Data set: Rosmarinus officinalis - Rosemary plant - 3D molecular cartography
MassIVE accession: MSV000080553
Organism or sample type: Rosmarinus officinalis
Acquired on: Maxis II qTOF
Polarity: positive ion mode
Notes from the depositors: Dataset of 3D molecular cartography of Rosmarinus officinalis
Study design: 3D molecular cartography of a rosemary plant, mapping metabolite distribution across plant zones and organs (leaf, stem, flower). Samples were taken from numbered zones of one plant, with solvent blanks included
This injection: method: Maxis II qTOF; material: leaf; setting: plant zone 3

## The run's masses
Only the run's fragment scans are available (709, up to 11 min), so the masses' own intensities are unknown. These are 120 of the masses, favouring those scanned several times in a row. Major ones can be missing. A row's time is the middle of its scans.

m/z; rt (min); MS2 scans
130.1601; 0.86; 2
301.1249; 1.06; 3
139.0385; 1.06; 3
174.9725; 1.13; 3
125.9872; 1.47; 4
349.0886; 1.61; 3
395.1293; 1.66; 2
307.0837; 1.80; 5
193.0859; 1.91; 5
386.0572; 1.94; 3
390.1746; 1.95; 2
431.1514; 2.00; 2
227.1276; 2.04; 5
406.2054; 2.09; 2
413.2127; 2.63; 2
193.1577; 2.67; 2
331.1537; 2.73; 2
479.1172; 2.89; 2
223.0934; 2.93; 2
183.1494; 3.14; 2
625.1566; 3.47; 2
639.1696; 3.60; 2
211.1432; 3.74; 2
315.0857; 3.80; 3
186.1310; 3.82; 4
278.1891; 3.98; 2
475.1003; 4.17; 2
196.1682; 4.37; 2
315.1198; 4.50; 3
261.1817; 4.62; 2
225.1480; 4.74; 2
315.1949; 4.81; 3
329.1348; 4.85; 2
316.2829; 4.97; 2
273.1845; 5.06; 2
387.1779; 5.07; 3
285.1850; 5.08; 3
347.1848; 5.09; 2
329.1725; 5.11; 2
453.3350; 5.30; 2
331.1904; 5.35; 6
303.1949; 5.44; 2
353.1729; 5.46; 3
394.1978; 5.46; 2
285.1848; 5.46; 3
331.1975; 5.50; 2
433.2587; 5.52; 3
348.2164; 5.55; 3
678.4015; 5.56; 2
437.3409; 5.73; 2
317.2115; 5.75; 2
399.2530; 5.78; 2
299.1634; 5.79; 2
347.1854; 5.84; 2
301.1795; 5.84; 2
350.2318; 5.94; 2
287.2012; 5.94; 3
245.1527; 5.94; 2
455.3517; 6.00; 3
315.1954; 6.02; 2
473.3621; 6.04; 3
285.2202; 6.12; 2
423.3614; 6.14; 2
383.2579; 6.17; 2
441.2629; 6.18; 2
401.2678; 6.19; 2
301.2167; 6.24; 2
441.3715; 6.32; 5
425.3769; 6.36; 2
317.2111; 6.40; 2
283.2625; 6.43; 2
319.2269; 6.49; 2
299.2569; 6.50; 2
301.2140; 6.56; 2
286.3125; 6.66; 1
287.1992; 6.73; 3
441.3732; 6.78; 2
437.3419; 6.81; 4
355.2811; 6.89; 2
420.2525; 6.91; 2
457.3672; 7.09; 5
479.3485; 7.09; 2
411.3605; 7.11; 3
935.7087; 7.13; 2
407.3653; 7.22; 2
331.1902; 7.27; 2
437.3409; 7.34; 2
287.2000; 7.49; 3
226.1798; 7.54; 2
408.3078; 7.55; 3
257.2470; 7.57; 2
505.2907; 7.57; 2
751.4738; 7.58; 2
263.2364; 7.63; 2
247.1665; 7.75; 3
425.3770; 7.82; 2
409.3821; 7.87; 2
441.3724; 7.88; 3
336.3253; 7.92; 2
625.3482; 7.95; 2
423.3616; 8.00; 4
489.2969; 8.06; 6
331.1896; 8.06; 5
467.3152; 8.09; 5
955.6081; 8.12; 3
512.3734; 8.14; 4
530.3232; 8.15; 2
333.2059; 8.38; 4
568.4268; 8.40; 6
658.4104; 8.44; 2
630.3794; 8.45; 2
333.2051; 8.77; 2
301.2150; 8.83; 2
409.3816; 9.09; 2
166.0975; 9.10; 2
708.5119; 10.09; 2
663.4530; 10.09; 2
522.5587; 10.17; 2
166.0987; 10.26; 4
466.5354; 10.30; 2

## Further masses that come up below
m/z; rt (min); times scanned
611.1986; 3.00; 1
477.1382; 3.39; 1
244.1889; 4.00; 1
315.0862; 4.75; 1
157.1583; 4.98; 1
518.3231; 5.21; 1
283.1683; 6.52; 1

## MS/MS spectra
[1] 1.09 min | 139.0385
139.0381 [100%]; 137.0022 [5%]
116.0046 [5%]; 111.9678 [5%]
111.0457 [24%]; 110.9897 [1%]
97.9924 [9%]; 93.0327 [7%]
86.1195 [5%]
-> Ion C7H7O3+, likely [M+H]+ of C7H6O3; structure open.

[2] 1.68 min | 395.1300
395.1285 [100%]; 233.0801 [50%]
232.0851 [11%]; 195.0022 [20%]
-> Ion C17H24NaO9+, likely [M+Na]+ of C17H24O9; structure open. A better scan would help confirm this. (p = 0.75).
Fragment ions:
  233.0801 C13H13O4+
  395.1285 C17H24NaO9+ (precursor)
Candidates for C17H24O9 [M+Na]+, with the chance of each:
  COc1cc(C=CCO)cc(CO)c1OC1OC(CO)C(O)C(O)C1O 26%
  Syringin, COc1cc(C=CCO)cc(OC)c1OC1OC(CO)C(O)C(O)C1O 12%
  COc1ccc(C=CCO)c(OC)c1OC1OC(CO)C(O)C(O)C1O 4%
  not listed 58%

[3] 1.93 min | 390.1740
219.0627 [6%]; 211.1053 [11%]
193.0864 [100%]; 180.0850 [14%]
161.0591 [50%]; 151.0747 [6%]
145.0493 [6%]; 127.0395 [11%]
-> Likely Syringin, COc1cc(C=CCO)cc(OC)c1OC1OC(CO)C(O)C(O)C1O or a close isomer (C17H24O9, [M+NH4]+). (p = 0.81). Likely class: Organooxygen compounds.
Fragment ions:
  127.0395 C6H7O3+
  145.0493 C6H9O4+
  151.0747 C9H11O2+
  161.0591 C10H9O2+
  193.0864 C11H13O3+ loss of C6H15NO6

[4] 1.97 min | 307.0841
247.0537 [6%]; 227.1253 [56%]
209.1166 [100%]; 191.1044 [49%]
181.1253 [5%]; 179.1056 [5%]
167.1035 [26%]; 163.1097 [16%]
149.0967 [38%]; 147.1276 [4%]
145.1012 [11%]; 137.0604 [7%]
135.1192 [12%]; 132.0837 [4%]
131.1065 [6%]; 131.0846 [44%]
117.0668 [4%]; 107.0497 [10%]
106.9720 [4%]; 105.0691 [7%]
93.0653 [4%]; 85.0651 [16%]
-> Ion C12H19O7S+, likely [M+H]+ of C12H18O7S; structure open.

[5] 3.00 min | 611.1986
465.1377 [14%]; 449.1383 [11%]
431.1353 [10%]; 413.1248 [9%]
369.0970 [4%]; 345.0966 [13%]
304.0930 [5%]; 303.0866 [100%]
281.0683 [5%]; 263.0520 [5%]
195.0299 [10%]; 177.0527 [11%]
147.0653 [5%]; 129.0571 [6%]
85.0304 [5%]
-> Neutral formula C28H34O15 ([M+H]+); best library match Hesperidin, SMILES COc1ccc(C2CC(=O)c3c(O)cc(OC4OC(COC5OC(C)C(O)C(O)C5O)C(O)C(O)C4O)cc3O2)cc1O. Ambiguous: Neohesperidin (COc1ccc(C2CC(=O)c3c(O)cc(OC4OC(CO)C(O)C(O)C4OC4OC(C)C(O)C(O)C4O)cc3O2)cc1O) fits too. Class: Phenylpropanoids and polyketides > Flavonoids.
Fragment ions:
  147.0653 C6H11O4+
  303.0866 C16H15O6+
  345.0966 C18H17O7+
  369.0970 C20H17O7+
  465.1377 C22H25O11+ loss of C6H10O4

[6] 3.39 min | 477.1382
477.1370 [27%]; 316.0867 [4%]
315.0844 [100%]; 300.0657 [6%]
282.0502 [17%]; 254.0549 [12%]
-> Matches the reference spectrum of cirsimarin. Formula C23H24O11, ion [M+H]+, structure OC1C(CO)OC(Oc2ccc(-c3cc(=O)c4c(O)c(OC)c(OC)cc4o3)cc2)C(O)C1O. Regioisomers cannot be ruled out by MS2.
Fragment ions:
  282.0502 C16H10O5+•
  315.0844 C17H15O6+ loss of C6H10O5
  477.1370 C23H25O11+ (precursor)

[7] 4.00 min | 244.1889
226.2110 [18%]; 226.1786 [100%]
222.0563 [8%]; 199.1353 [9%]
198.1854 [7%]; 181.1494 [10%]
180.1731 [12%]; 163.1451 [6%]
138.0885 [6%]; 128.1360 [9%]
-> [M+H]+ of C13H25NO3; a weak lead is N-Undecanoylglycine, CCCCCCCCCCC(=O)NCC(=O)O or something close to it. A better scan would help confirm this. (p = 0.69).
Fragment ions:
  180.1731 C12H22N+ loss of CH2O2 + H2O
  198.1854 C12H24NO+ loss of CH2O2
  226.1786 C13H24NO2+ loss of H2O
Candidates for C13H25NO3 [M+H]+, with the chance of each:
  N-Undecanoylglycine, CCCCCCCCCCC(=O)NCC(=O)O 42%
  not listed 58%

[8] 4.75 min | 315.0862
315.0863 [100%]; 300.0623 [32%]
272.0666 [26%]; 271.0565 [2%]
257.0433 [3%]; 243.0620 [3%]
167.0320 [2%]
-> [M+H]+ of C17H14O6; best candidate, uncertain: Pilloin, COc1cc(O)c2c(=O)cc(-c3ccc(OC)c(O)c3)oc2c1. (p = 0.70). Likely class: Flavonoids.
Fragment ions:
  257.0433 C14H9O5+ loss of C3H6O
  272.0666 C15H12O5+•
  300.0623 C16H12O6+•
  315.0863 C17H15O6+ (precursor)
Candidates for C17H14O6 [M+H]+, with the chance of each:
  Pilloin, COc1cc(O)c2c(=O)cc(-c3ccc(OC)c(O)c3)oc2c1 70%
  Velutin, COc1cc(O)c2c(=O)cc(-c3ccc(O)c(OC)c3)oc2c1 8%
  not listed 22%

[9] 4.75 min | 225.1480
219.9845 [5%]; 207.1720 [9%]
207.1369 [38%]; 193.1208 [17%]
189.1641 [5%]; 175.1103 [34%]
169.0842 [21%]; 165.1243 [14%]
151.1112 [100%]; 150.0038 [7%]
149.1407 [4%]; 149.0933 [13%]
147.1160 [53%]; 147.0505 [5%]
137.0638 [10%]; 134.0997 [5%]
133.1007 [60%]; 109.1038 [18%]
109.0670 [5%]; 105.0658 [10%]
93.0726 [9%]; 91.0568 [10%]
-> [M+H]+, C13H20O3, C1(=O)CCC(CC(=O)OC)C1CC=CCC, Methyl jasmonate [level 2].
Fragment ions:
  133.1007 C10H13+ loss of C3H8O3
  147.1160 C11H15+ loss of C2H6O3
  151.1112 C10H15O+ loss of C3H6O2
  175.1103 C12H15O+
  193.1208 C12H17O2+ loss of CH4O
  207.1369 C13H19O2+ loss of H2O

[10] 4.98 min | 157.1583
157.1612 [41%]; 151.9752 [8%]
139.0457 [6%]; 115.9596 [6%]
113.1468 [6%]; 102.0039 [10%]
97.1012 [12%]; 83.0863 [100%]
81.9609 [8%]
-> [M+H]+ of C10H20O; best candidate, uncertain: Menthol(-), CC1CCC(C(C)C)C(O)C1. (p = 0.56).
Fragment ions:
  83.0863 C6H11+ loss of C4H10O
  97.1012 C7H13+ loss of C3H8O
Candidates for C10H20O [M+H]+, with the chance of each:
  Menthol(-), CC1CCC(C(C)C)C(O)C1 56%
  3-ethyl-4,5-dimethylcyclohexan-1-ol, CCC1CC(O)CC(C)C1C 3%
  not listed 41%

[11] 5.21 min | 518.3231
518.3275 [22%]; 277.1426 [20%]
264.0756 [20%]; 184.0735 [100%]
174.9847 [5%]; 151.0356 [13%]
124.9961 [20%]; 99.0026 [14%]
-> Probably LPC 18:3, C26H48NO7P, as [M+H]+. (p = 0.72).
Fragment ions:
  184.0735 C5H15NO4P+
  277.1426 C16H21O4+
  518.3275 C26H49NO7P+ (precursor)

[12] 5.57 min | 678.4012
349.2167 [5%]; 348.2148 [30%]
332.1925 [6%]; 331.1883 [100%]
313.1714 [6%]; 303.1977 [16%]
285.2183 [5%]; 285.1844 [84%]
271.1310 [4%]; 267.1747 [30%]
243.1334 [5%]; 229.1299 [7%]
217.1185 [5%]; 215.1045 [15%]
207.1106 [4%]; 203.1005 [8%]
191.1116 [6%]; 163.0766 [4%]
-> Ion C40H56NO8+, likely [2M+NH4]+ of C20H26O4; structure open. Another ion of the same compound would help confirm this. (p = 0.77).
Fragment ions:
  267.1747 C19H23O+
  271.1310 C17H19O3+
  285.1844 C19H25O2+
  303.1977 C22H25N+•
  331.1883 C20H27O4+
  348.2148 C20H30NO4+

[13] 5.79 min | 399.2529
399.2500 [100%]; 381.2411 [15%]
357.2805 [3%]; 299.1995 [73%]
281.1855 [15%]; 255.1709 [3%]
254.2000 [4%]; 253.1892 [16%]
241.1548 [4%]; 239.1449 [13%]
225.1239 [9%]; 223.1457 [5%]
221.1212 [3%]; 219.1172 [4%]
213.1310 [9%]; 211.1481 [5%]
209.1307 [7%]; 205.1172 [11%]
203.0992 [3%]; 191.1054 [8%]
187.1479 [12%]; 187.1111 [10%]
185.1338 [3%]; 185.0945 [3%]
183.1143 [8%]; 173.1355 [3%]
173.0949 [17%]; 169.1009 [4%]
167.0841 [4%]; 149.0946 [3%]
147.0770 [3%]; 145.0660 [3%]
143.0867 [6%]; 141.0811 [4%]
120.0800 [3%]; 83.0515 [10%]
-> [M+H-H2O]+ of C25H36O5; best candidate, uncertain: vibsanin B, CC(C)=CCCC1(C)C=CC(OC(=O)C=C(C)C)C(C)(O)C=CC(=O)C(CO)=CC1. (p = 0.69). Likely class: Prenol lipids.
Fragment ions:
  167.0841 C13H11+
  169.1009 C13H13+
  173.0949 C12H13O+
  187.1111 C13H15O+
  187.1479 C14H19+
  191.1054 C12H15O2+
  209.1307 C16H17+ loss of C9H18O4
  211.1481 C16H19+ loss of C9H16O4
  219.1172 C17H15+
  299.1995 C20H27O2+ loss of C5H8O2
  381.2411 C25H33O3+ loss of H2O
  399.2500 C25H35O4+ (precursor)
Candidates for C25H36O5 [M+H-H2O]+, with the chance of each:
  vibsanin B, CC(C)=CCCC1(C)C=CC(OC(=O)C=C(C)C)C(C)(O)C=CC(=O)C(CO)=CC1 69%
  not listed 31%

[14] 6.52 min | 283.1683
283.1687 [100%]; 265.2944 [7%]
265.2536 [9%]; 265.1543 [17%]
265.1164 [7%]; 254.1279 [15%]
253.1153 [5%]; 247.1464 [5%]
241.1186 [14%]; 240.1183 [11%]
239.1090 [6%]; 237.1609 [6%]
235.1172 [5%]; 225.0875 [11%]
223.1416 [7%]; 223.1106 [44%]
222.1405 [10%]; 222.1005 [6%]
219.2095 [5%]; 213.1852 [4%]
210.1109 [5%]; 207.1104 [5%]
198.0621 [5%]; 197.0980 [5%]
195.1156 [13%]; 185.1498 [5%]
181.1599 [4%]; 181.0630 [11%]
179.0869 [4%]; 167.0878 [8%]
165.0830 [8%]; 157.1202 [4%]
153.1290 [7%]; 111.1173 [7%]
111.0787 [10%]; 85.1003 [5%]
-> [M+H]+ of C19H22O2; best candidate, uncertain: Miltirone, CC(C)C1=Cc2ccc3c(c2C(=O)C1=O)CCCC3(C)C.

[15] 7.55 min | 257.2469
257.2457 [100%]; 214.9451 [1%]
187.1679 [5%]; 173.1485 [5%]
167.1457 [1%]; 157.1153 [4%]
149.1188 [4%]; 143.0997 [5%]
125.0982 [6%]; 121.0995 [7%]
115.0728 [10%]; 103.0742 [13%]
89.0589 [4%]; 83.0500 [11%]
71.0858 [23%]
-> Ion C16H33O2+, likely [M+H]+ of C16H32O2; structure open.

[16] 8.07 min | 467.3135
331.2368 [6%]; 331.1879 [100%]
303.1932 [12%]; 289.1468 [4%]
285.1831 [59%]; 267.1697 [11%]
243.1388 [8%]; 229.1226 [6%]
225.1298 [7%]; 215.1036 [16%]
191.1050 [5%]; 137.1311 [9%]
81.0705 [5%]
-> Ion C30H43O4+, likely [M+H]+ of C30H42O4; structure open. (p = 0.83).
Fragment ions:
  81.0705 C6H9+
  191.1050 C12H15O2+
  229.1226 C15H17O2+
  243.1388 C16H19O2+
  285.1831 C19H25O2+ loss of C11H18O2
  303.1932 C19H27O3+ loss of C11H16O
  331.1879 C20H27O4+ loss of C10H16

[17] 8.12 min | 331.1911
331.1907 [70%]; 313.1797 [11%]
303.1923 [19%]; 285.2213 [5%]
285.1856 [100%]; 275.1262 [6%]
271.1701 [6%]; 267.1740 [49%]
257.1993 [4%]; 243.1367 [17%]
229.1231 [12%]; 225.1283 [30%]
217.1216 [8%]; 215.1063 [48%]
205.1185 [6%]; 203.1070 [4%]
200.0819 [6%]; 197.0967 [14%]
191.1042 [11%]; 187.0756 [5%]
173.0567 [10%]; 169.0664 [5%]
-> C20H26O4, seen as [M+H]+. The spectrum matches carnosol, CC(C)c1cc2c(c(O)c1O)C13CCCC(C)(C)C1CC2OC3=O (MSI level 2).
Fragment ions:
  187.0756 C12H11O2+ loss of C8H16O2
  197.0967 C14H13O+ loss of C6H14O3
  203.1070 C13H15O2+ loss of C7H12O2
  215.1063 C14H15O2+ loss of C6H12O2
  217.1216 C14H17O2+ loss of C6H10O2
  229.1231 C15H17O2+ loss of C5H10O2
  243.1367 C16H19O2+ loss of C4H8O2
  267.1740 C19H23O+ loss of CH2O2 + H2O
  271.1701 C18H23O2+ loss of C2H4O2
  275.1262 C16H19O4+ loss of C4H8
  285.1856 C19H25O2+ loss of CH2O2
  313.1797 C20H25O3+ loss of H2O
  331.1907 C20H27O4+ (precursor)

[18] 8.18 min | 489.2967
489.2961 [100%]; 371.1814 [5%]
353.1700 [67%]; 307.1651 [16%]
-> Appears at about the same time as scan 16, and the two masses fit one molecule, C30H42O4, as [M+H]+ there and [M+Na]+ here. That would make the ion C30H42NaO4+.
Fragment ions:
  307.1651 C19H24NaO2+ loss of C11H18O2
  353.1700 C20H26NaO4+ loss of C10H16
  489.2961 C30H42NaO4+ (precursor)

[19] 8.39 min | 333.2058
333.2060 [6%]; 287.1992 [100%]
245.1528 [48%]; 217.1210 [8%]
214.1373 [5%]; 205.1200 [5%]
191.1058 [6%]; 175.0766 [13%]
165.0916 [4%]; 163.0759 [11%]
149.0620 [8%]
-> C20H28O4, seen as [M+H]+. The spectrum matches Carnosic acid, CC(C)c1cc2c(c(O)c1O)C1(C(=O)O)CCCC(C)(C)C1CC2 (MSI level 2). Class: Lipids and lipid-like molecules > Prenol lipids.
Fragment ions:
  163.0759 C10H11O2+ loss of C10H18O2
  165.0916 C10H13O2+ loss of C10H16O2
  191.1058 C12H15O2+ loss of C8H14O2
  217.1210 C14H17O2+ loss of C6H12O2
  245.1528 C16H21O2+ loss of C4H8O2
  287.1992 C19H27O2+ loss of CH2O2
  333.2060 C20H29O4+ (precursor)

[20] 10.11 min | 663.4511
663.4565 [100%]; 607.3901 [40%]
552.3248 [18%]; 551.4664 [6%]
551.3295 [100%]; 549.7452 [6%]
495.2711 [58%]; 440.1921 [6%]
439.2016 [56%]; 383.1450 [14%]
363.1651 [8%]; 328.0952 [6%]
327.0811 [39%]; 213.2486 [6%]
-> [M+H]+ of C42H63O4P; best candidate, uncertain: Tris(2,4-di-tert-butylphenyl)phosphate, CC(C)(C)c1ccc(OP(=O)(Oc2ccc(C(C)(C)C)cc2C(C)(C)C)Oc2ccc(C(C)(C)C)cc2C(C)(C)C)c(C(C)(C)C)c1. (p = 0.63). Likely class: Organic phosphoric acids and derivatives.
Fragment ions:
  439.2016 C26H32O4P+
  551.3295 C34H48O4P+ loss of C8H16
  607.3901 C38H56O4P+ loss of C4H8
  663.4565 C42H64O4P+ (precursor)
Candidates for C42H63O4P [M+H]+, with the chance of each:
  Tris(2,4-di-tert-butylphenyl)phosphate, CC(C)(C)c1ccc(OP(=O)(Oc2ccc(C(C)(C)C)cc2C(C)(C)C)Oc2ccc(C(C)(C)C)cc2C(C)(C)C)c(C(C)(C)C)c1 63%
  not listed 37%

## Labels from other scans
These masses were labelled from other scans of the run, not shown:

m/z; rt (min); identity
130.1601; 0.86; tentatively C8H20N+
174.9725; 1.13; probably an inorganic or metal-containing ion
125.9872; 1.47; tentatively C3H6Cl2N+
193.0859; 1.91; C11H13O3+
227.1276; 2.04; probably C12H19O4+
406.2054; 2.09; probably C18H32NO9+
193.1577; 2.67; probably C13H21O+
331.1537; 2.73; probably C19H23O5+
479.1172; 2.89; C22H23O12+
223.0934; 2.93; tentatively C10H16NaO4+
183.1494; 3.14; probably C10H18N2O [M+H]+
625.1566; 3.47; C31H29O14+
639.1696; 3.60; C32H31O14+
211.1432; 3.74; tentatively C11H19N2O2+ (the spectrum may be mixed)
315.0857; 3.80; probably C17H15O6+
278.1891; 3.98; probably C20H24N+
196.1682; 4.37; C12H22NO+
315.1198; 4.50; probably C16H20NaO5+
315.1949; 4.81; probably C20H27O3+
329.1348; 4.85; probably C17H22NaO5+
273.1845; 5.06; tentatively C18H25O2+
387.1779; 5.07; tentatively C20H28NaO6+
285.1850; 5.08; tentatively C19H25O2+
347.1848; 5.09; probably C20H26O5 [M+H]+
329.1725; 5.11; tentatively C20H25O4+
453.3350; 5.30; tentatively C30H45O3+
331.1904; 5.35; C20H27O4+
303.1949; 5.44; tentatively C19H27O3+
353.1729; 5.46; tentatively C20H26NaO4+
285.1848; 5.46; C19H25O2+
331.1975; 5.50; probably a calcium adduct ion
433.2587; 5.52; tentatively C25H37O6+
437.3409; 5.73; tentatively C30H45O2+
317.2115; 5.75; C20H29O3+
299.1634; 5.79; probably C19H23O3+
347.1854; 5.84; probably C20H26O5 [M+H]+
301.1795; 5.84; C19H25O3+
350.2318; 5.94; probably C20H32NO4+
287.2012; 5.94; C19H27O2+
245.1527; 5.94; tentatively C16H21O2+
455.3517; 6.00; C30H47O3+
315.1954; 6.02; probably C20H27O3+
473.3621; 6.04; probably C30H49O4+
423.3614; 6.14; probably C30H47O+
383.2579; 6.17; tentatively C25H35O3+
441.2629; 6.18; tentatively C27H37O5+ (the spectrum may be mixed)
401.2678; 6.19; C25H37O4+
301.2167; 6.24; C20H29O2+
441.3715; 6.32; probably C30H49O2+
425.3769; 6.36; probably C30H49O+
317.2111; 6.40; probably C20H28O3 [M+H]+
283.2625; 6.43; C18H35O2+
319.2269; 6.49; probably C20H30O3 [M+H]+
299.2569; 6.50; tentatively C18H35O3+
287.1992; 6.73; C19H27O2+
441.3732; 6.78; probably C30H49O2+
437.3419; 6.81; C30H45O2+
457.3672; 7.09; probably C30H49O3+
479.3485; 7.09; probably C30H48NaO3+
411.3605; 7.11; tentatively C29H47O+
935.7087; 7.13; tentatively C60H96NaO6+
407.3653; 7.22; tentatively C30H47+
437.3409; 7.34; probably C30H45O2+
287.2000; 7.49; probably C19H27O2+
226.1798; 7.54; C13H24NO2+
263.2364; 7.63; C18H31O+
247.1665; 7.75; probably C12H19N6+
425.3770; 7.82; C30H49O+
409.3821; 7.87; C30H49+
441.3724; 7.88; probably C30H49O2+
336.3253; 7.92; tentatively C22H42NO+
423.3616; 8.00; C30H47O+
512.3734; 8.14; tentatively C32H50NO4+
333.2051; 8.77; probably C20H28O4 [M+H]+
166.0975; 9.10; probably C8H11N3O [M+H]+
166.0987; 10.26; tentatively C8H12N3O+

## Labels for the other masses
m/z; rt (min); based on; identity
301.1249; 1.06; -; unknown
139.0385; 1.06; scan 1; probably C7H6O3 [M+H]+
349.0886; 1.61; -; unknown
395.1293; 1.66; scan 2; probably C17H24O9 [M+Na]+
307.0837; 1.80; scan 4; probably C12H18O7S [M+H]+
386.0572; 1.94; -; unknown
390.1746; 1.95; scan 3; likely Syringin or an isomer, C17H24O9 [M+NH4]+
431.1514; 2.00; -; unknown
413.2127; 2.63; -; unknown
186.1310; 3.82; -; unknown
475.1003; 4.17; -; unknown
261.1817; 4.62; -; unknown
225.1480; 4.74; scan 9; putatively Methyl jasmonate, C13H20O3 [M+H]+
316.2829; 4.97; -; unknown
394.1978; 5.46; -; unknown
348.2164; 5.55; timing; probably [M+NH4]+ of the molecule that gives 678.4015 (C20H26O4)
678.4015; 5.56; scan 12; probably C20H26O4 [2M+NH4]+
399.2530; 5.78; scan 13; tentatively vibsanin B, C25H36O5 [M+H-H2O]+
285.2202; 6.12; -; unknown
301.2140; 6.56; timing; probably [M+H-H2O]+ of the molecule that gives 319.2269 (C20H30O3)
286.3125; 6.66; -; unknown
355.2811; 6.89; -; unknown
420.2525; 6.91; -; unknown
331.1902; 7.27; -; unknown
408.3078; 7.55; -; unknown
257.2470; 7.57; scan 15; probably C16H32O2 [M+H]+
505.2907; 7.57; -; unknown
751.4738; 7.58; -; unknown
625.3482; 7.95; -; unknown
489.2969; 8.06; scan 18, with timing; probably [M+Na]+ of the molecule that gives 467.3152 (C30H42O4)
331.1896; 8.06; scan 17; putatively carnosol, C20H26O4 [M+H]+
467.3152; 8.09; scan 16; probably C30H42O4 [M+H]+
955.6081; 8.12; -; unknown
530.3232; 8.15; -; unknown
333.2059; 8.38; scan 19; putatively Carnosic acid, C20H28O4 [M+H]+
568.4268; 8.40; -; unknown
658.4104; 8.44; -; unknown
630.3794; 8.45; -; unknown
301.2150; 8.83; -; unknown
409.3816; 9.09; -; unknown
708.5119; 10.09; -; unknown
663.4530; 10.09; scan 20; tentatively Tris(2,4-di-tert-butylphenyl)phosphate, C42H63O4P [M+H]+, usually a lab contaminant
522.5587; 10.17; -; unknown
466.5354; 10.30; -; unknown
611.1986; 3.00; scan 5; putatively Hesperidin or an isomer, C28H34O15 [M+H]+
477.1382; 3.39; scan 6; putatively cirsimarin or an isomer, C23H24O11 [M+H]+
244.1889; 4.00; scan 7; tentatively N-Undecanoylglycine or an isomer, C13H25NO3 [M+H]+
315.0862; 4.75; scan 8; tentatively Pilloin, C17H14O6 [M+H]+
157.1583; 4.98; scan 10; tentatively Menthol(-), C10H20O [M+H]+
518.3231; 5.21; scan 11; likely LPC 18:3, C26H48NO7P [M+H]+
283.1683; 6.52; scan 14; tentatively Miltirone, C19H22O2 [M+H]+

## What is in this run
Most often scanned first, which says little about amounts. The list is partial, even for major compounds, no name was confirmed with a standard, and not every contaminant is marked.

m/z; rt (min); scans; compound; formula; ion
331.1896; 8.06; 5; putatively carnosol; C20H26O4; [M+H]+
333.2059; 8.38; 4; putatively Carnosic acid; C20H28O4; [M+H]+
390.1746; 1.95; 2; likely Syringin or an isomer; C17H24O9; [M+NH4]+
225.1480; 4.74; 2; putatively Methyl jasmonate; C13H20O3; [M+H]+
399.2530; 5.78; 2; tentatively vibsanin B; C25H36O5; [M+H-H2O]+
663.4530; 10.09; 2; tentatively Tris(2,4-di-tert-butylphenyl)phosphate, usually a lab contaminant; C42H63O4P; [M+H]+
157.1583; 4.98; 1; tentatively Menthol(-); C10H20O; [M+H]+
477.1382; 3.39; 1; putatively cirsimarin or an isomer; C23H24O11; [M+H]+
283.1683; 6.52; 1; tentatively Miltirone; C19H22O2; [M+H]+
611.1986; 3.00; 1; putatively Hesperidin or an isomer; C28H34O15; [M+H]+
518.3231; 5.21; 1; likely LPC 18:3; C26H48NO7P; [M+H]+
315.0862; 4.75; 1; tentatively Pilloin; C17H14O6; [M+H]+
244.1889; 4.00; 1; tentatively N-Undecanoylglycine or an isomer; C13H25NO3; [M+H]+